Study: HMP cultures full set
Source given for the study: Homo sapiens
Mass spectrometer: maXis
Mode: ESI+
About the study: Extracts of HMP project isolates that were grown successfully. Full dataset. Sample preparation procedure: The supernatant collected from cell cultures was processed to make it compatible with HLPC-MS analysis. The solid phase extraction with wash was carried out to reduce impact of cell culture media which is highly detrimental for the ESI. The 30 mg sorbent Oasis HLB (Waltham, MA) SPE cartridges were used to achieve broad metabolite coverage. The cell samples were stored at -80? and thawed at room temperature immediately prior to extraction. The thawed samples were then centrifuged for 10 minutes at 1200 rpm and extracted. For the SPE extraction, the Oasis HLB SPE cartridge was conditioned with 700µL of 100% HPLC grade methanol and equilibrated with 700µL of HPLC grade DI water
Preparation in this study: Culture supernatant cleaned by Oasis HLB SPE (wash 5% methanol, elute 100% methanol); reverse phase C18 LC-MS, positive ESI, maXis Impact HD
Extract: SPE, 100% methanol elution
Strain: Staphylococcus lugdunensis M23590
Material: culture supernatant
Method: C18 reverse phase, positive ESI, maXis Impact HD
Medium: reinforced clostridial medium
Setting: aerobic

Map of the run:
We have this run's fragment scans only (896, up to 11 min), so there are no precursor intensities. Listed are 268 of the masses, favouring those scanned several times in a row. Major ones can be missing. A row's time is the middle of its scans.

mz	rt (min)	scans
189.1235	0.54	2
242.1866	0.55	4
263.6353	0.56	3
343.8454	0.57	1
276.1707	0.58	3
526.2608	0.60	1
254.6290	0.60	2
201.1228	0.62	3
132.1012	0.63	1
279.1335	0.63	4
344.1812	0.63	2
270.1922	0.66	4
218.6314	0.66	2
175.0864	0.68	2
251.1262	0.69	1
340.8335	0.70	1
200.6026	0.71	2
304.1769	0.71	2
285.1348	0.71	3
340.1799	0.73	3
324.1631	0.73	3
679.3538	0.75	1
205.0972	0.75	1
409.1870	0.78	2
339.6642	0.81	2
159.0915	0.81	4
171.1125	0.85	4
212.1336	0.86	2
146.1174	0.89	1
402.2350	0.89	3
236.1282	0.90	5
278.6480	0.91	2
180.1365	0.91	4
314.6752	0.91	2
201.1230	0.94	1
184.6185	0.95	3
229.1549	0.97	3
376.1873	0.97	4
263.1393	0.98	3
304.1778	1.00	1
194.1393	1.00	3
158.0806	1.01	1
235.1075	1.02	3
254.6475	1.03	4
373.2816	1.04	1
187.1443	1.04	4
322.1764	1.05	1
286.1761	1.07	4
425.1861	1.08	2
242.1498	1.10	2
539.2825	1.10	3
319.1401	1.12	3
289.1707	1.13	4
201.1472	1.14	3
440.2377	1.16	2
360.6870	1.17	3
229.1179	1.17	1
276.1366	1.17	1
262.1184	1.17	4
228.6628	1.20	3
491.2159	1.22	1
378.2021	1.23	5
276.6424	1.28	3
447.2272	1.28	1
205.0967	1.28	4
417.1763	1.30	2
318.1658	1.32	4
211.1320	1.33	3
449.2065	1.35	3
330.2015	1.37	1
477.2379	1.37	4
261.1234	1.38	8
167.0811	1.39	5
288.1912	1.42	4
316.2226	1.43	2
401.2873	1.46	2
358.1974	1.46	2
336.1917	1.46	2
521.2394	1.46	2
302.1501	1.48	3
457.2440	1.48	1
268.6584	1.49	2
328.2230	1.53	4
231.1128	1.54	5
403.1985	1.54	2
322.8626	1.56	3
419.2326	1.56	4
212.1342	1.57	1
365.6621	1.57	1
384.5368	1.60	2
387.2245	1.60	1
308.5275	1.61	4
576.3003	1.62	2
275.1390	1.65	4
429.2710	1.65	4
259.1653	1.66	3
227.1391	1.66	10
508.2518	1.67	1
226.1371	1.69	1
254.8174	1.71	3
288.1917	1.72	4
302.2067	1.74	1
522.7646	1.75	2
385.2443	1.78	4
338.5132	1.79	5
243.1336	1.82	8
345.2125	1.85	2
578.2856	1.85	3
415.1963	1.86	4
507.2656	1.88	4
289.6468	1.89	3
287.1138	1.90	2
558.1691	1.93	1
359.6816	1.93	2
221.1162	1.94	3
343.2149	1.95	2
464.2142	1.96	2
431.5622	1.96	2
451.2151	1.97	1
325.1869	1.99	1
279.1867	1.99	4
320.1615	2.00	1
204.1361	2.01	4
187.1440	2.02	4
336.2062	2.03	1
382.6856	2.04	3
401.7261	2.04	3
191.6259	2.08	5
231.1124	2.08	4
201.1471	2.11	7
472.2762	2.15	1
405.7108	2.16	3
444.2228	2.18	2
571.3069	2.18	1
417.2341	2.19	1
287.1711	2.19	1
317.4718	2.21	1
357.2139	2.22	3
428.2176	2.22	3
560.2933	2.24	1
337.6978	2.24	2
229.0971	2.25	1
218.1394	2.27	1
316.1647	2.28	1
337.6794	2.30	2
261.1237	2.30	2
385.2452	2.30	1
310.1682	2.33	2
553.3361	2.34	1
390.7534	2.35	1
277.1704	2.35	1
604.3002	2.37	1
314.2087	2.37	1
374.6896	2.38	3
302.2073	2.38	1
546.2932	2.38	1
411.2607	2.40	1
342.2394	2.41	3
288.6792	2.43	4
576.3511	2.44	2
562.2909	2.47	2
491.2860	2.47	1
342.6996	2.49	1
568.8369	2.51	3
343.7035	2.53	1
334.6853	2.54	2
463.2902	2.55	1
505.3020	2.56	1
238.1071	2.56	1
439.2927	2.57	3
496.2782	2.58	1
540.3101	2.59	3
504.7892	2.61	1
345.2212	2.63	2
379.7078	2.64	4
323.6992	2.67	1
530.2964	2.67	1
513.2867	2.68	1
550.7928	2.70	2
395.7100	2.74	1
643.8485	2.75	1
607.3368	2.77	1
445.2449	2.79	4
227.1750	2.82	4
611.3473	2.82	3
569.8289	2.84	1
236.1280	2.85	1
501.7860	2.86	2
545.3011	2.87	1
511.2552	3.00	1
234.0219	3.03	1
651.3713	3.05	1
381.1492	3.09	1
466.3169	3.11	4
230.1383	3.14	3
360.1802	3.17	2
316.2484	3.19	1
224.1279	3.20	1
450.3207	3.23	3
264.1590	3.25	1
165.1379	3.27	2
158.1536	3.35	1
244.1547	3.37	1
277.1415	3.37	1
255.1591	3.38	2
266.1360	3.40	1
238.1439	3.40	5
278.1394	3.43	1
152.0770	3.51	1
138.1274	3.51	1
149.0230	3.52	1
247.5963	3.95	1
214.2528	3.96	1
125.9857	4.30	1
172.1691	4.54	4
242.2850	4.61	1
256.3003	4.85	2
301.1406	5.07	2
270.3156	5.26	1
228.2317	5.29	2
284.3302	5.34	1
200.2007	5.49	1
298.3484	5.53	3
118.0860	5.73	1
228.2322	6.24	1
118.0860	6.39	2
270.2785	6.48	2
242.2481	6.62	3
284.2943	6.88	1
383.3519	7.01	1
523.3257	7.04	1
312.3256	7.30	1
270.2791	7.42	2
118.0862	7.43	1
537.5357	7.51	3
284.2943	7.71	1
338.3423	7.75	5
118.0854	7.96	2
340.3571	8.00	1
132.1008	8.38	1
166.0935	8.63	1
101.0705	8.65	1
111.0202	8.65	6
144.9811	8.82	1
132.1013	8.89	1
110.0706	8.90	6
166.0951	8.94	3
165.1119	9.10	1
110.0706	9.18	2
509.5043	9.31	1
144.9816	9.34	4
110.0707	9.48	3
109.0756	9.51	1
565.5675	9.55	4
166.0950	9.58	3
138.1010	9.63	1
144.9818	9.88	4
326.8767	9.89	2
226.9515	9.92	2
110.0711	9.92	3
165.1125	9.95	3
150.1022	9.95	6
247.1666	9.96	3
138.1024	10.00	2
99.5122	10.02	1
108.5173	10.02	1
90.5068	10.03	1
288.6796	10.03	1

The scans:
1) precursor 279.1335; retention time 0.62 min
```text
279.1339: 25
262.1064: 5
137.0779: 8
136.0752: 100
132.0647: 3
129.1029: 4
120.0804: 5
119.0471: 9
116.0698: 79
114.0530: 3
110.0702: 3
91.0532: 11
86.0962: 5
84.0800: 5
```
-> Neutral formula C14H18N2O4 ([M+H]+); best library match tyrosyl-proline, SMILES NC(Cc1ccc(O)cc1)C(=O)N1CCCC1C(=O)O.
Peak formulas, by exact mass: 84.0800 C5H10N+ loss of C9H9NO4; 86.0962 C5H12N+ loss of C9H7NO4; 91.0532 C7H7+ benzyl/tropylium; 116.0698 C5H10NO2+ (piece *N1CCCC1C(=O)O); 132.0647 C5H10NO3+ loss of C9H9NO; 136.0752 C8H10NO+ tyrosine immonium; 262.1064 C14H16NO4+ loss of NH3; 279.1339 precursor

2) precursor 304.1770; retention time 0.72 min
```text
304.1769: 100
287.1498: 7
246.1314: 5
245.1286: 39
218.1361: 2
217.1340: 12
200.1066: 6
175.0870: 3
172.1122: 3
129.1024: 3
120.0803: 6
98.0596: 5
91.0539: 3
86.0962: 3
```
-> [M+H]+ of C15H21N5O2; probably N=C(N)NCCCC1NC(=O)C(Cc2ccccc2)NC1=O or a near isomer. Confidence 0.74. Class: Carboxylic acids and derivatives.
Peak formulas, by exact mass: 86.0962 C5H12N+; 91.0539 C7H7+; 98.0596 C5H8NO+; 172.1122 C12H14N+ loss of C3H8N4O2; 175.0870 C10H11N2O+ loss of C5H11N3O; 200.1066 C13H14NO+ loss of C2H8N4O; 217.1340 C13H17N2O+ loss of C2H5N3O; 245.1286 C14H17N2O2+ loss of CH5N3; 287.1498 C15H19N4O2+ loss of NH3; 304.1769 precursor

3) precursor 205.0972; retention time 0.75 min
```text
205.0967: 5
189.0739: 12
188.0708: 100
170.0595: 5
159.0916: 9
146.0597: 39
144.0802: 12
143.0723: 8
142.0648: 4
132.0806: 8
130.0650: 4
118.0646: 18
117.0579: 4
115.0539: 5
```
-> [M+H]+, C11H12N2O2, NC(Cc1c[nH]c2ccccc12)C(=O)O, Tryptophan [level 2] The isomer O=C(O)CNCc1c[nH]c2ccccc12 fits about as well. Belongs to Organoheterocyclic compounds / Indoles and derivatives.
Peak formulas, by exact mass: 115.0539 C9H7+ loss of C2H6N2O2; 118.0646 C8H8N+ loss of C3H5NO2; 130.0650 C9H8N+ loss of C2H5NO2; 132.0806 C9H10N+ loss of C2H3NO2; 142.0648 C10H8N+ loss of CH5NO2; 144.0802 C10H10N+ loss of CH3NO2; 146.0597 C9H8NO+ loss of C2H5NO; 159.0916 C10H11N2+ loss of CH2O2; 170.0595 C11H8NO+ loss of H2O + NH3; 188.0708 C11H10NO2+ loss of NH3; 205.0967 precursor

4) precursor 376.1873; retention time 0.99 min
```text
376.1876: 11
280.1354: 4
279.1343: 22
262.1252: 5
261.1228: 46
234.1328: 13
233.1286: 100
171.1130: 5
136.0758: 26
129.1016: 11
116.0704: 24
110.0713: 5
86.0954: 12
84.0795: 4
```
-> [M+H]+ of C19H25N3O5; probably Pro-Tyr-Pro, O=C(NC(Cc1ccc(O)cc1)C(=O)N1CCCC1C(=O)O)C1CCCN1 or a near isomer. Confidence 0.72.
Peak formulas, by exact mass: 86.0954 C5H12N+; 110.0713 C5H8N3+; 116.0704 C5H10NO2+; 136.0758 C8H10NO+; 171.1130 C8H15N2O2+; 233.1286 C13H17N2O2+ loss of C6H9NO3; 261.1228 C14H17N2O3+ loss of C5H9NO2; 279.1343 C14H19N2O4+ loss of C5H7NO; 376.1876 precursor

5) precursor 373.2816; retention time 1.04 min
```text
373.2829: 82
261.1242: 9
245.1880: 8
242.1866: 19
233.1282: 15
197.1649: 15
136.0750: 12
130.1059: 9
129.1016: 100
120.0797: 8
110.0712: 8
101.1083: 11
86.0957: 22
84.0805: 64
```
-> Tentatively Lys-Ile-Leu, CCC(C)C(NC(=O)C(N)CCCCN)C(=O)NC(CC(C)C)C(=O)O or a related isomer (C18H36N4O4, [M+H]+). Confidence 0.51.
Peak formulas, by exact mass: 84.0805 C5H10N+; 86.0957 C5H12N+; 101.1083 C5H13N2+; 110.0712 C5H8N3+; 136.0750 C8H10NO+; 197.1649 C11H21N2O+ loss of C7H16N2O3; 242.1866 C12H24N3O2+ loss of C6H13NO2; 373.2829 precursor

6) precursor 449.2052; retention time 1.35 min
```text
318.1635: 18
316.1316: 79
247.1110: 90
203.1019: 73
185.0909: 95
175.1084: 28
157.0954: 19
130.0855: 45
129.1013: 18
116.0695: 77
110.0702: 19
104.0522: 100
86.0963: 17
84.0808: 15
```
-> [M+H]+ of C18H32N4O7S; probably CSCCC(NC(=O)C(NC(=O)C(N)C(C)O)C(C)O)C(=O)N1CCCC1C(=O)O or a near isomer. Confidence 0.76.
Peak formulas, by exact mass: 84.0808 C5H10N+; 86.0963 C5H12N+; 104.0522 C4H10NS+; 110.0702 C5H8N3+; 116.0695 C5H10NO2+; 130.0855 C6H12NO2+; 157.0954 C7H13N2O2+; 175.1084 C7H15N2O3+; 185.0909 C8H13N2O3+; 203.1019 C8H15N2O4+; 247.1110 C10H19N2O3S+; 316.1316 C13H22N3O4S+ loss of C5H11NO3

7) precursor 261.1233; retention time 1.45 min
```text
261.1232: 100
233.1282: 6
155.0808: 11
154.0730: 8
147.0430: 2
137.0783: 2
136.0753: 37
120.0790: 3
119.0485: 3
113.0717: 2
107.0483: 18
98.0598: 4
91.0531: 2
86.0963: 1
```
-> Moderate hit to cyclo(tyrosyl-prolyl), O=C1C(Cc2ccc(O)cc2)N=C(O)C2CCCN12; C14H16N2O3 as [M+H]+. The formula is firmer than the structure. Class: Carboxylic acids and derivatives.
Peak formulas, by exact mass: 91.0531 C7H7+ loss of C7H10N2O3; 98.0598 C5H8NO+ loss of C9H9NO2; 107.0483 C7H7O+ loss of C7H10N2O2; 113.0717 C5H9N2O+ loss of C9H8O2; 119.0485 C8H7O+ loss of C6H10N2O2; 136.0753 C8H10NO+ loss of C6H7NO2; 147.0430 C9H7O2+ loss of C5H10N2O; 154.0730 C7H10N2O2+•; 155.0808 C7H11N2O2+ loss of C7H6O; 233.1282 C13H17N2O2+ loss of CO; 261.1232 precursor

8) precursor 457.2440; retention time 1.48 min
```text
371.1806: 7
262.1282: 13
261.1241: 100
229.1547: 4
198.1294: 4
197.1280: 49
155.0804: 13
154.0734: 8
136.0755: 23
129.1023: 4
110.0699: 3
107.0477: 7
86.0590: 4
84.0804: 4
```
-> Tentatively Mabetailiamide, CC(C)C1NC(=O)C2CCCN2C(=O)C(Cc2ccc(O)cc2)NC(=O)C2CCCN2C1=O or a related isomer (C24H32N4O5, [M+H]+). Confidence 0.57. Class: Carboxylic acids and derivatives.
Peak formulas, by exact mass: 136.0755 C8H10NO+; 155.0804 C7H11N2O2+; 197.1280 C10H17N2O2+; 229.1547 C11H21N2O3+; 261.1241 C14H17N2O3+ loss of C10H16N2O2

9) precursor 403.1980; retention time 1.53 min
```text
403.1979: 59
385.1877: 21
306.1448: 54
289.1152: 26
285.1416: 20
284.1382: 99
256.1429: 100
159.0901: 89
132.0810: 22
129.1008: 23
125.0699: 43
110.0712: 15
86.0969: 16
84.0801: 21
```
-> Tentatively CC(O)C(NC(=O)C(Cc1c[nH]c2ccccc12)NC(=O)C1CCCN1)C(=O)O or a related isomer (C20H26N4O5, [M+H]+). Confidence 0.64. Class: Carboxylic acids and derivatives.
Peak formulas, by exact mass: 84.0801 C5H10N+; 86.0969 C5H12N+; 110.0712 C5H8N3+; 125.0699 C6H9N2O+; 132.0810 C9H10N+; 159.0901 C10H11N2+; 256.1429 C15H18N3O+ loss of C5H9NO4; 284.1382 C16H18N3O2+ loss of C4H9NO3; 289.1152 C15H17N2O4+ loss of C5H10N2O; 306.1448 C15H20N3O4+ loss of C5H7NO; 385.1877 C20H25N4O4+ loss of H2O; 403.1979 precursor

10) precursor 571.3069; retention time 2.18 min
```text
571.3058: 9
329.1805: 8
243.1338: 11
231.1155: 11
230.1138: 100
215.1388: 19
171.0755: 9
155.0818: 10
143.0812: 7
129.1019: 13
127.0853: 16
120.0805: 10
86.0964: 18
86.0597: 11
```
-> Tentatively CCC(C)C(NC(=O)C(N)CCC(=O)O)C(=O)NC(C(=O)N1CCCC1C(=O)NC(CC(N)=O)C(=O)O)C(C)C or a related isomer (C25H42N6O9, [M+H]+). Confidence 0.51.
Peak formulas, by exact mass: 86.0597 C4H8NO+; 86.0964 C5H12N+; 127.0853 C6H11N2O+; 143.0812 C6H11N2O2+; 155.0818 C7H11N2O2+; 171.0755 C7H11N2O3+; 215.1388 C10H19N2O3+; 230.1138 C9H16N3O4+; 571.3058 precursor
Candidates for C25H42N6O9 [M+H]+, with the chance of each: CCC(C)C(NC(=O)C(N)CCC(=O)O)C(=O)NC(C(=O)N1CCCC1C(=O)NC(CC(N)=O)C(=O)O)C(C)C: 13%; something else: 87%

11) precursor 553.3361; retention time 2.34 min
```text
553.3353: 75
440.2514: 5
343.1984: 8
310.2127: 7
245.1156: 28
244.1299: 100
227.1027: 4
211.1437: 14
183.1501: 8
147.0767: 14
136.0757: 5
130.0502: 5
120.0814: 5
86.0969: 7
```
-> Tentatively CC(C)CC(N)C(=O)N1CCCC1C(=O)NC(C(=O)N1CCCC1C(=O)NC(CCC(N)=O)C(=O)O)C(C)C or a related isomer (C26H44N6O7, [M+H]+). Confidence 0.58.
Peak formulas, by exact mass: 86.0969 C5H12N+; 130.0502 C5H8NO3+; 136.0757 C8H10NO+; 147.0767 C5H11N2O3+; 183.1501 C10H19N2O+; 211.1437 C11H19N2O2+; 310.2127 C16H28N3O3+; 553.3353 precursor

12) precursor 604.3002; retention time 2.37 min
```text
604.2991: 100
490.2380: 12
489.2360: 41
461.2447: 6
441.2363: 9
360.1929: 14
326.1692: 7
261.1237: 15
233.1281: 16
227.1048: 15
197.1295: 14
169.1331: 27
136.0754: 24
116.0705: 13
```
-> [M+H]+ of C29H41N5O9; probably beta-casochemotide-1, CC(C)C(NC(=O)C1CCCN1C(=O)C(N)Cc1ccc(O)cc1)C(=O)NC(CCC(=O)O)C(=O)N1CCCC1C(=O)O or a near isomer. Confidence 0.76. Class: Polypeptides.
Peak formulas, by exact mass: 116.0705 C5H10NO2+; 136.0754 C8H10NO+; 169.1331 C9H17N2O+; 233.1281 C13H17N2O2+; 261.1237 C14H17N2O3+; 326.1692 C15H24N3O5+; 604.2991 precursor

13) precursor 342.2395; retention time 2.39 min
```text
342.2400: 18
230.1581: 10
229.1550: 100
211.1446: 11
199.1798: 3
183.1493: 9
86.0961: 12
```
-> diprotin A, C17H31N3O4, [M+H]+, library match (level 2). SMILES CCC(C)C(N)C(=O)N1CCCC1C(=O)NC(C(=O)O)C(C)CC Isomers are not excluded. Compound class: Carboxylic acids and derivatives.
Peak formulas, by exact mass: 86.0961 C5H12N+; 183.1493 C10H19N2O+ loss of C7H13NO3; 211.1446 C11H19N2O2+ loss of C6H13NO2; 229.1550 C11H21N2O3+ loss of C6H11NO; 342.2400 precursor

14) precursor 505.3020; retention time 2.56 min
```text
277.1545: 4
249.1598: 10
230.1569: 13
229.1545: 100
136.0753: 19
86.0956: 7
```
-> Tentatively CCC(C)C(NC(=O)C1CCCN1C(=O)C(NC(=O)C(N)Cc1ccc(O)cc1)C(C)CC)C(=O)O or a related isomer (C26H40N4O6, [M+H]+). Confidence 0.53. Class: Polypeptides.
Peak formulas, by exact mass: 86.0956 C5H12N+; 136.0753 C8H10NO+; 229.1545 C11H21N2O3+; 249.1598 C14H21N2O2+
Candidates for C26H40N4O6 [M+H]+, with the chance of each: CCC(C)C(NC(=O)C1CCCN1C(=O)C(NC(=O)C(N)Cc1ccc(O)cc1)C(C)CC)C(=O)O: 38%; CCC(C)C(NC(=O)C1CCCN1C(=O)C(CC(C)C)NC(=O)C(N)Cc1ccc(O)cc1)C(=O)O (in silico): 3%; CCC(C)C(NC(=O)C(N)Cc1ccc(O)cc1)C(=O)N1CCCC1C(=O)NC(CC(C)C)C(=O)O (in silico): 3%; something else: 56%

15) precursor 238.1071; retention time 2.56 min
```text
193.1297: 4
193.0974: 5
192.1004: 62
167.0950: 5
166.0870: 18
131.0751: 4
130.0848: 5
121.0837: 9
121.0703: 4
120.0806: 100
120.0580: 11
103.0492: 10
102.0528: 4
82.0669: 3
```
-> [M+H]+ of C12H15NO4; best candidate, uncertain: N-lactoyl-phenylalanine, CC(O)C(=O)NC(Cc1ccccc1)C(=O)O. This scan alone may not settle the call. Confidence 0.57.
Peak formulas, by exact mass: 130.0848 C6H12NO2+ loss of C6H4O2; 166.0870 C9H12NO2+ loss of C3H4O2; 192.1004 C11H14NO2+ loss of CH2O2
Candidates for C12H15NO4 [M+H]+, with the chance of each: N-lactoyl-phenylalanine, CC(O)C(=O)NC(Cc1ccccc1)C(=O)O: 57%; 3-hydroxypropionyl phenylalanine, O=C(CCO)NC(Cc1ccccc1)C(=O)O: 6%; something else: 37%

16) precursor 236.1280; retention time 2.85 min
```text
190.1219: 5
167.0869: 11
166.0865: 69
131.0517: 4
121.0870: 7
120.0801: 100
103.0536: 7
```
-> [M+H]+ of Phe-C4:0 (C13H17NO3); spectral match. CCCC(=O)NC(Cc1ccccc1)C(=O)O.
Peak formulas, by exact mass: 103.0536 C8H7+ loss of C5H11NO3; 166.0865 C9H12NO2+ (piece *NC(Cc1ccccc1)C(=O)O); 190.1219 C12H16NO+ loss of CH2O2

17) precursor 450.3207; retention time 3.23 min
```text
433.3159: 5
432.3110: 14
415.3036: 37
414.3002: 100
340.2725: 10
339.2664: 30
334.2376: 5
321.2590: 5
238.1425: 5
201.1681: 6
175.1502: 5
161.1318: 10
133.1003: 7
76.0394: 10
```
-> C26H43NO5, [M+H]+: Glycoursodeoxycholic acid or an isomer (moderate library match). C1CC2C3C(O)CC4CC(O)CCC4(C)C3CCC2(C)C1C(C)CCC(=O)NCC(=O)O The isomer Glycohyodeoxycholic acid (CC(CCC(=O)NCC(=O)O)C1CCC2C3CC(O)C4CC(O)CCC4(C)C3CCC12C) fits about as well. Class: Lipids and lipid-like molecules > Steroids and steroid derivatives.
Peak formulas, by exact mass: 161.1318 C12H17+; 238.1425 C13H20NO3+; 321.2590 C24H33+; 339.2664 C24H35O+; 414.3002 C26H40NO3+ loss of 2 H2O; 432.3110 C26H42NO4+ loss of H2O

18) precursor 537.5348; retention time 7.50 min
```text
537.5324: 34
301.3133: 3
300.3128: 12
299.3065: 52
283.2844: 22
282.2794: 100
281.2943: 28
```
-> Tentatively N-[2-(hexadecanoylamino)ethyl]hexadecanamide, CCCCCCCCCCCCCCCC(=O)NCCNC(=O)CCCCCCCCCCCCCCC or a related isomer (C34H68N2O2, [M+H]+). Confidence 0.68. Class: Fatty Acyls.
Peak formulas, by exact mass: 281.2943 C18H37N2+; 282.2794 C18H36NO+; 299.3065 C18H39N2O+; 537.5324 precursor

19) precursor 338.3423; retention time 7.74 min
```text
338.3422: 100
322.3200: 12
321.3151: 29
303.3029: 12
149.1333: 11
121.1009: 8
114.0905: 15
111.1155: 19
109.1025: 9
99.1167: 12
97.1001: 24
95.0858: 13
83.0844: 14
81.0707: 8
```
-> Level 3: C22H43NO | [M+H]+ | FA 22:1 amide or isomer.
Peak formulas, by exact mass: 81.0707 C6H9+; 83.0844 C6H11+; 95.0858 C7H11+; 97.1001 C7H13+; 111.1155 C8H15+; 114.0905 C6H12NO+; 121.1009 C9H13+; 149.1333 C11H17+; 303.3029 C22H39+ loss of H2O + NH3; 321.3151 C22H41O+ loss of NH3; 338.3422 precursor

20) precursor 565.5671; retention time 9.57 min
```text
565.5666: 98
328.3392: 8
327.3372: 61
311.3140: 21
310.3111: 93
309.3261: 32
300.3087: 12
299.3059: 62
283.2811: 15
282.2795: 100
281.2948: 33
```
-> [M+H]+ of C36H72N2O2; probably N-[2-(hexadecanoylamino)ethyl]octadecanamide, CCCCCCCCCCCCCCCCCC(=O)NCCNC(=O)CCCCCCCCCCCCCCC or a near isomer. Confidence 0.73. Class: Fatty Acyls.
Peak formulas, by exact mass: 281.2948 C18H37N2+; 282.2795 C18H36NO+; 299.3059 C18H39N2O+; 309.3261 C20H41N2+; 310.3111 C20H40NO+; 327.3372 C20H43N2O+; 565.5666 precursor

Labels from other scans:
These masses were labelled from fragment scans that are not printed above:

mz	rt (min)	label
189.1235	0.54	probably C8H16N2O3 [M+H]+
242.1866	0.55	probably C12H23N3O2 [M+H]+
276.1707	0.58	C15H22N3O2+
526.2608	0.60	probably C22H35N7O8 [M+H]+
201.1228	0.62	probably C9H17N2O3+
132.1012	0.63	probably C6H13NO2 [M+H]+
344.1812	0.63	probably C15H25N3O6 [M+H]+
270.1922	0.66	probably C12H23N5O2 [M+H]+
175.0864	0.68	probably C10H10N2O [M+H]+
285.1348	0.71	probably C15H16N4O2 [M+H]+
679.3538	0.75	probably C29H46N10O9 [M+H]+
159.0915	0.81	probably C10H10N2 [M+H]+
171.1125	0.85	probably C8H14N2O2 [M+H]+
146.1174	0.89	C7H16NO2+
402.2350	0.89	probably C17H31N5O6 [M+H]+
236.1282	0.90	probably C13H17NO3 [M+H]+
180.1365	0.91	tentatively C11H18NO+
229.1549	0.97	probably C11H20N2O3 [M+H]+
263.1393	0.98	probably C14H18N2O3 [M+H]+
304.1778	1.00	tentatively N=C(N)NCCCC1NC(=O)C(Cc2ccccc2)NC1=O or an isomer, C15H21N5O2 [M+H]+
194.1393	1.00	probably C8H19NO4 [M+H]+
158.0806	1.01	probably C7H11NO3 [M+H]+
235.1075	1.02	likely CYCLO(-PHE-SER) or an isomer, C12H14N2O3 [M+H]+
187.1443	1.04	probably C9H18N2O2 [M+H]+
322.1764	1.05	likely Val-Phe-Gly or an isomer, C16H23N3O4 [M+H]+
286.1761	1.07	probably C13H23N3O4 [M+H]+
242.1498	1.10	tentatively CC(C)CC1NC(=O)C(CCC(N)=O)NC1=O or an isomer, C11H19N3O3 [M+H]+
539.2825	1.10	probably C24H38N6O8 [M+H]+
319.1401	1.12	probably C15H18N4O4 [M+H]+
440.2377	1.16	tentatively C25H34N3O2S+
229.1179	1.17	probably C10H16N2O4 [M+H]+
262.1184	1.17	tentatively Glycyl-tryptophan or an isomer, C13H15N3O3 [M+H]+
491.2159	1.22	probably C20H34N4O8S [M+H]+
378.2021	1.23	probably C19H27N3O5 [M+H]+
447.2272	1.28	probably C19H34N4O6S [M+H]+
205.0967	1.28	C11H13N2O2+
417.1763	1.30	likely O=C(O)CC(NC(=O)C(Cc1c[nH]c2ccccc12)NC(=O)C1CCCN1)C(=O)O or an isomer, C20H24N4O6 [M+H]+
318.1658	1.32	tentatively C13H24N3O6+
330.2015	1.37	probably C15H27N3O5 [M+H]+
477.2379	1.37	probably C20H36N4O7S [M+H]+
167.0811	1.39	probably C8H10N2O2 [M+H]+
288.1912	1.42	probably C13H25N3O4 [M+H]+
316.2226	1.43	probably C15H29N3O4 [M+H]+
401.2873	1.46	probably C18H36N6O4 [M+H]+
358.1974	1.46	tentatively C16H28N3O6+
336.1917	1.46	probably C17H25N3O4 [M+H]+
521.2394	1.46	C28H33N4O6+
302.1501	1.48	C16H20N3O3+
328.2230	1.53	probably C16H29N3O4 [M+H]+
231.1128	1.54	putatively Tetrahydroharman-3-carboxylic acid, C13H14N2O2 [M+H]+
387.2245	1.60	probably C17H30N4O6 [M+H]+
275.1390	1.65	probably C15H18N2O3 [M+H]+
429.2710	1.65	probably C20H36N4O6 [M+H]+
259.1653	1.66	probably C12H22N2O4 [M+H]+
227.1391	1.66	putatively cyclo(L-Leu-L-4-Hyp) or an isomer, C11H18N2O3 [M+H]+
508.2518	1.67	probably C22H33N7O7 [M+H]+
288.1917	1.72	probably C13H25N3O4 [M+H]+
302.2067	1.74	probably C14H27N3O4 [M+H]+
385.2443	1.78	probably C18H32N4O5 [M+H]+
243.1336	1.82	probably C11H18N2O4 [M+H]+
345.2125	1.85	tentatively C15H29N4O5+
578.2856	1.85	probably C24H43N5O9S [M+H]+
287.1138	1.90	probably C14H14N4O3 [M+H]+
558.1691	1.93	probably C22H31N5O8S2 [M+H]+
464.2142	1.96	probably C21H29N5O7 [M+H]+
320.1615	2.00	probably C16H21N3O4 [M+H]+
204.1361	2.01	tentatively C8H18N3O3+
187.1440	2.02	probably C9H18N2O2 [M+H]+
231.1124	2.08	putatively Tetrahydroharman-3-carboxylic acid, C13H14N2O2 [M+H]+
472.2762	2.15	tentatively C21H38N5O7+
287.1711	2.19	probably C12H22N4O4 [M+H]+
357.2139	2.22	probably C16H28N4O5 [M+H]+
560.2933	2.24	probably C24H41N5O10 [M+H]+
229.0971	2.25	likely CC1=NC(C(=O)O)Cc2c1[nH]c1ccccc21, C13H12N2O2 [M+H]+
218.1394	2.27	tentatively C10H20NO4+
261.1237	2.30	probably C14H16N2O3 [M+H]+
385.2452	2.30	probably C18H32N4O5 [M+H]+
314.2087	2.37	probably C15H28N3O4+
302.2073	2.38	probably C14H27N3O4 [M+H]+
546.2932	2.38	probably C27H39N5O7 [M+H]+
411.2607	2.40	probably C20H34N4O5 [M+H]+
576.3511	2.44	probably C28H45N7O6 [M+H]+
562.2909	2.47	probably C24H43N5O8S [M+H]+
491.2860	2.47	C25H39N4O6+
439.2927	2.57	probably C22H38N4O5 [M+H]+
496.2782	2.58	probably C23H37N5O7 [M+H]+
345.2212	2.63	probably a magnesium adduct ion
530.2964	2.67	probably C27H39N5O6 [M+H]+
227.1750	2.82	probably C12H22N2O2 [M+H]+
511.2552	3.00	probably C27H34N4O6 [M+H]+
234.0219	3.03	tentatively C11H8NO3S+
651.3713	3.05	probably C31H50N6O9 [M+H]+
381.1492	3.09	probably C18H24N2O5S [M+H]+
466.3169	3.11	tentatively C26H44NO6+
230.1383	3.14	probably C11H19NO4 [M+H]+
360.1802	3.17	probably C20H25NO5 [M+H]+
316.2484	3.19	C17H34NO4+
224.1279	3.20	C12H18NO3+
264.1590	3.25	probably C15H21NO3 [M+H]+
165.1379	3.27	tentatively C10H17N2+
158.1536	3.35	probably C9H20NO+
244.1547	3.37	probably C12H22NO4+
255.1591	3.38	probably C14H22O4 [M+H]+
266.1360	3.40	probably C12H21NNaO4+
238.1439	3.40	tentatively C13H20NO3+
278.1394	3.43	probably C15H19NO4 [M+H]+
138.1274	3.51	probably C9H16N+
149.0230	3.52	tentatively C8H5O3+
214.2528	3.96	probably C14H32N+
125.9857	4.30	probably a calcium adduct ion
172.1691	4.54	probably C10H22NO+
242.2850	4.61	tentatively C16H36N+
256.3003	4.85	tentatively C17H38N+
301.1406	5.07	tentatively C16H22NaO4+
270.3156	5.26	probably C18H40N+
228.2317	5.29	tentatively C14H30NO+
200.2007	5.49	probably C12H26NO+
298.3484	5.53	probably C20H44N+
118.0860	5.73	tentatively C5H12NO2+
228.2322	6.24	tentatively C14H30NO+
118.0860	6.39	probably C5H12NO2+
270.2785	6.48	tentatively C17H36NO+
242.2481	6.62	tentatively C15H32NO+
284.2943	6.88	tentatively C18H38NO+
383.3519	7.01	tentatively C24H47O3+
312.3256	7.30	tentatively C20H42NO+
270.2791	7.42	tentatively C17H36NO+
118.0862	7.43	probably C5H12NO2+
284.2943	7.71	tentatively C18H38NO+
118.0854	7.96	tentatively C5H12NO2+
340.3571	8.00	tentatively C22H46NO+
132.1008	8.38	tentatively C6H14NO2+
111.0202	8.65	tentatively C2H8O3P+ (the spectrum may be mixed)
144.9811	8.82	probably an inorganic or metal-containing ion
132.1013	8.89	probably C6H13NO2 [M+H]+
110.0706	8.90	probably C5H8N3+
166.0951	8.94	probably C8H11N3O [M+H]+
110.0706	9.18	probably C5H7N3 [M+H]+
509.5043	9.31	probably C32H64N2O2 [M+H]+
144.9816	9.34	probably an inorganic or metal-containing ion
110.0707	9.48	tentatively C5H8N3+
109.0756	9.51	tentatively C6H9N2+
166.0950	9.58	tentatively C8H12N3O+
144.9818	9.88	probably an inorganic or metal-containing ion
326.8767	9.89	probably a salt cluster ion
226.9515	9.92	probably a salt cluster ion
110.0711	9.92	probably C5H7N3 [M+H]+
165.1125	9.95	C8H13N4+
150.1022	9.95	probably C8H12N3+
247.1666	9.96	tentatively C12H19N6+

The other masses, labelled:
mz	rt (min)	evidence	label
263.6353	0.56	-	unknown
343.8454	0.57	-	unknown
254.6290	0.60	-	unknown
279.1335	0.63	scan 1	putatively tyrosyl-proline, C14H18N2O4 [M+H]+
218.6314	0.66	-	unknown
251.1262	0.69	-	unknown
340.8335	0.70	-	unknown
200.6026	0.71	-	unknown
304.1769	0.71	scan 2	likely N=C(N)NCCCC1NC(=O)C(Cc2ccccc2)NC1=O or an isomer, C15H21N5O2 [M+H]+
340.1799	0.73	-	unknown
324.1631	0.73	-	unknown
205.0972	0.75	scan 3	putatively Tryptophan or an isomer, C11H12N2O2 [M+H]+
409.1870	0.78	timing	probably [2M+H]+ of the molecule that gives 205.0972 (putatively Tryptophan or an isomer)
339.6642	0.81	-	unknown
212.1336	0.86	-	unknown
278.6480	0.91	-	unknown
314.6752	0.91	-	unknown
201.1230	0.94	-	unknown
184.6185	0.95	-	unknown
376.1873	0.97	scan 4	likely Pro-Tyr-Pro or an isomer, C19H25N3O5 [M+H]+
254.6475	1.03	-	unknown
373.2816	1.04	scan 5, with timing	tentatively Lys-Ile-Leu or an isomer, C18H36N4O4 [M+H]+, though it may just be [2M+H]+ of the molecule that gives 187.1443 (C9H18N2O2)
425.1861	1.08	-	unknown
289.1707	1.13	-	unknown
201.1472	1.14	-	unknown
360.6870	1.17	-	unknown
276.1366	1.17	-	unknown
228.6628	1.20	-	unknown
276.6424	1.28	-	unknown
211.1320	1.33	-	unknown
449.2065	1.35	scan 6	likely CSCCC(NC(=O)C(NC(=O)C(N)C(C)O)C(C)O)C(=O)N1CCCC1C(=O)O or an isomer, C18H32N4O7S [M+H]+
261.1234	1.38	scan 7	tentatively cyclo(tyrosyl-prolyl) or an isomer, C14H16N2O3 [M+H]+
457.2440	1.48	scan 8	tentatively Mabetailiamide or an isomer, C24H32N4O5 [M+H]+
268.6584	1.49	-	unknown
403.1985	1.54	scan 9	tentatively CC(O)C(NC(=O)C(Cc1c[nH]c2ccccc12)NC(=O)C1CCCN1)C(=O)O or an isomer, C20H26N4O5 [M+H]+
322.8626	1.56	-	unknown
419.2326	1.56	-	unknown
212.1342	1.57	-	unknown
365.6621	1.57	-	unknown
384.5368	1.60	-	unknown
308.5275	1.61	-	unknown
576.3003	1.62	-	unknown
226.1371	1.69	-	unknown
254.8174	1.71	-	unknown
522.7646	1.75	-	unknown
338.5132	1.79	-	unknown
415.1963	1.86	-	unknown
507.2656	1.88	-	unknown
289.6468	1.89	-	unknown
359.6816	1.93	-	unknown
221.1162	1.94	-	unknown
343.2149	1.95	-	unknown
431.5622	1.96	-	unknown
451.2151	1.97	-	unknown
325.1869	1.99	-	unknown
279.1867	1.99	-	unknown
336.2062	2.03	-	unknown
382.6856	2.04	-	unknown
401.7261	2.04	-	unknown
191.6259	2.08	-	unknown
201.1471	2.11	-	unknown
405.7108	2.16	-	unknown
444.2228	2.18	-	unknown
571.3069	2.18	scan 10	tentatively CCC(C)C(NC(=O)C(N)CCC(=O)O)C(=O)NC(C(=O)N1CCCC1C(=O)NC(CC(N)=O)C(=O)O)C(C)C or an isomer, C25H42N6O9 [M+H]+
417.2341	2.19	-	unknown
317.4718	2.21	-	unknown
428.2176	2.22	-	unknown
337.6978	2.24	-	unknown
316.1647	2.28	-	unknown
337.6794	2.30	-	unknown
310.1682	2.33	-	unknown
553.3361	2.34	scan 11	tentatively CC(C)CC(N)C(=O)N1CCCC1C(=O)NC(C(=O)N1CCCC1C(=O)NC(CCC(N)=O)C(=O)O)C(C)C or an isomer, C26H44N6O7 [M+H]+
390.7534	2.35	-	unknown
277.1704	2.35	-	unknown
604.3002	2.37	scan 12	likely beta-casochemotide-1 or an isomer, C29H41N5O9 [M+H]+
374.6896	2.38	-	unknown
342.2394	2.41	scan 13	putatively diprotin A or an isomer, C17H31N3O4 [M+H]+
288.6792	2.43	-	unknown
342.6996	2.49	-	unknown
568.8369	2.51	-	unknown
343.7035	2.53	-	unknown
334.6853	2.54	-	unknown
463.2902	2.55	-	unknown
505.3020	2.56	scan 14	tentatively CCC(C)C(NC(=O)C1CCCN1C(=O)C(NC(=O)C(N)Cc1ccc(O)cc1)C(C)CC)C(=O)O or an isomer, C26H40N4O6 [M+H]+
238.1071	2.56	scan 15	tentatively N-lactoyl-phenylalanine, C12H15NO4 [M+H]+
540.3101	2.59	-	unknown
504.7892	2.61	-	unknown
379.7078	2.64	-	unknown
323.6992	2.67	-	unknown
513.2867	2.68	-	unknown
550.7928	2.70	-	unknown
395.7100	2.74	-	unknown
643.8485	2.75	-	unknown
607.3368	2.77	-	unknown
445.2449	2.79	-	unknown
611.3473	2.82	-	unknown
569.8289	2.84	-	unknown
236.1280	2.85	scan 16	putatively Phe-C4:0, C13H17NO3 [M+H]+
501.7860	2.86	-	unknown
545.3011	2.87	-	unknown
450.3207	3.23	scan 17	tentatively Glycoursodeoxycholic acid or an isomer, C26H43NO5 [M+H]+
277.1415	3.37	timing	probably [M+Na]+ of the molecule that gives 255.1591 (C14H22O4)
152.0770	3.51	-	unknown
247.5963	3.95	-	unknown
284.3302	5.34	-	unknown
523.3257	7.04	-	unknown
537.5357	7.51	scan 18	tentatively N-[2-(hexadecanoylamino)ethyl]hexadecanamide or an isomer, C34H68N2O2 [M+H]+, usually a lab contaminant
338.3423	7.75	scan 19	tentatively FA 22:1 amide or an isomer, C22H43NO [M+H]+, usually a lab contaminant
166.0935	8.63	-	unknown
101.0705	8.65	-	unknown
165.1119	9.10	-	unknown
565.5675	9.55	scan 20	likely N-[2-(hexadecanoylamino)ethyl]octadecanamide or an isomer, C36H72N2O2 [M+H]+, usually a lab contaminant
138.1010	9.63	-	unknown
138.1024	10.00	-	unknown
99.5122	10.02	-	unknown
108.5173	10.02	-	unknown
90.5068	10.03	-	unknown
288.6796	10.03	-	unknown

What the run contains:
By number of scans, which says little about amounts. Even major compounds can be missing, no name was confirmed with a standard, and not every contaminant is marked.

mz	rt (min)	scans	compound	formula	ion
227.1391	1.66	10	putatively cyclo(L-Leu-L-4-Hyp) or an isomer	C11H18N2O3	[M+H]+
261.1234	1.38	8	tentatively cyclo(tyrosyl-prolyl) or an isomer	C14H16N2O3	[M+H]+
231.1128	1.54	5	putatively Tetrahydroharman-3-carboxylic acid	C13H14N2O2	[M+H]+
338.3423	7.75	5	tentatively FA 22:1 amide or an isomer, usually a lab contaminant	C22H43NO	[M+H]+
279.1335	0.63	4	putatively tyrosyl-proline	C14H18N2O4	[M+H]+
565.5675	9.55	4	likely N-[2-(hexadecanoylamino)ethyl]octadecanamide or an isomer, usually a lab contaminant	C36H72N2O2	[M+H]+
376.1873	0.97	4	likely Pro-Tyr-Pro or an isomer	C19H25N3O5	[M+H]+
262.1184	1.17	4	tentatively Glycyl-tryptophan or an isomer	C13H15N3O3	[M+H]+
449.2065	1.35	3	likely CSCCC(NC(=O)C(NC(=O)C(N)C(C)O)C(C)O)C(=O)N1CCCC1C(=O)O or an isomer	C18H32N4O7S	[M+H]+
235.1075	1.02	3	likely CYCLO(-PHE-SER) or an isomer	C12H14N2O3	[M+H]+
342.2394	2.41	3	putatively diprotin A or an isomer	C17H31N3O4	[M+H]+
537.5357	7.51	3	tentatively N-[2-(hexadecanoylamino)ethyl]hexadecanamide or an isomer, usually a lab contaminant	C34H68N2O2	[M+H]+
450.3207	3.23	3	tentatively Glycoursodeoxycholic acid or an isomer	C26H43NO5	[M+H]+
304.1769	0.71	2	likely N=C(N)NCCCC1NC(=O)C(Cc2ccccc2)NC1=O or an isomer	C15H21N5O2	[M+H]+
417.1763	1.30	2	likely O=C(O)CC(NC(=O)C(Cc1c[nH]c2ccccc12)NC(=O)C1CCCN1)C(=O)O or an isomer	C20H24N4O6	[M+H]+
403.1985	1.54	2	tentatively CC(O)C(NC(=O)C(Cc1c[nH]c2ccccc12)NC(=O)C1CCCN1)C(=O)O or an isomer	C20H26N4O5	[M+H]+
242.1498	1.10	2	tentatively CC(C)CC1NC(=O)C(CCC(N)=O)NC1=O or an isomer	C11H19N3O3	[M+H]+
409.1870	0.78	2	putatively Tryptophan or an isomer	C11H12N2O2	probably [2M+H]+
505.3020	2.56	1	tentatively CCC(C)C(NC(=O)C1CCCN1C(=O)C(NC(=O)C(N)Cc1ccc(O)cc1)C(C)CC)C(=O)O or an isomer	C26H40N4O6	[M+H]+
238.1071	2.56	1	tentatively N-lactoyl-phenylalanine	C12H15NO4	[M+H]+
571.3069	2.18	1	tentatively CCC(C)C(NC(=O)C(N)CCC(=O)O)C(=O)NC(C(=O)N1CCCC1C(=O)NC(CC(N)=O)C(=O)O)C(C)C or an isomer	C25H42N6O9	[M+H]+
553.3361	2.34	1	tentatively CC(C)CC(N)C(=O)N1CCCC1C(=O)NC(C(=O)N1CCCC1C(=O)NC(CCC(N)=O)C(=O)O)C(C)C or an isomer	C26H44N6O7	[M+H]+
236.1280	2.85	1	putatively Phe-C4:0	C13H17NO3	[M+H]+
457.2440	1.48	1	tentatively Mabetailiamide or an isomer	C24H32N4O5	[M+H]+
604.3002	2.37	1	likely beta-casochemotide-1 or an isomer	C29H41N5O9	[M+H]+
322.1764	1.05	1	likely Val-Phe-Gly or an isomer	C16H23N3O4	[M+H]+
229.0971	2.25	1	likely CC1=NC(C(=O)O)Cc2c1[nH]c1ccccc21	C13H12N2O2	[M+H]+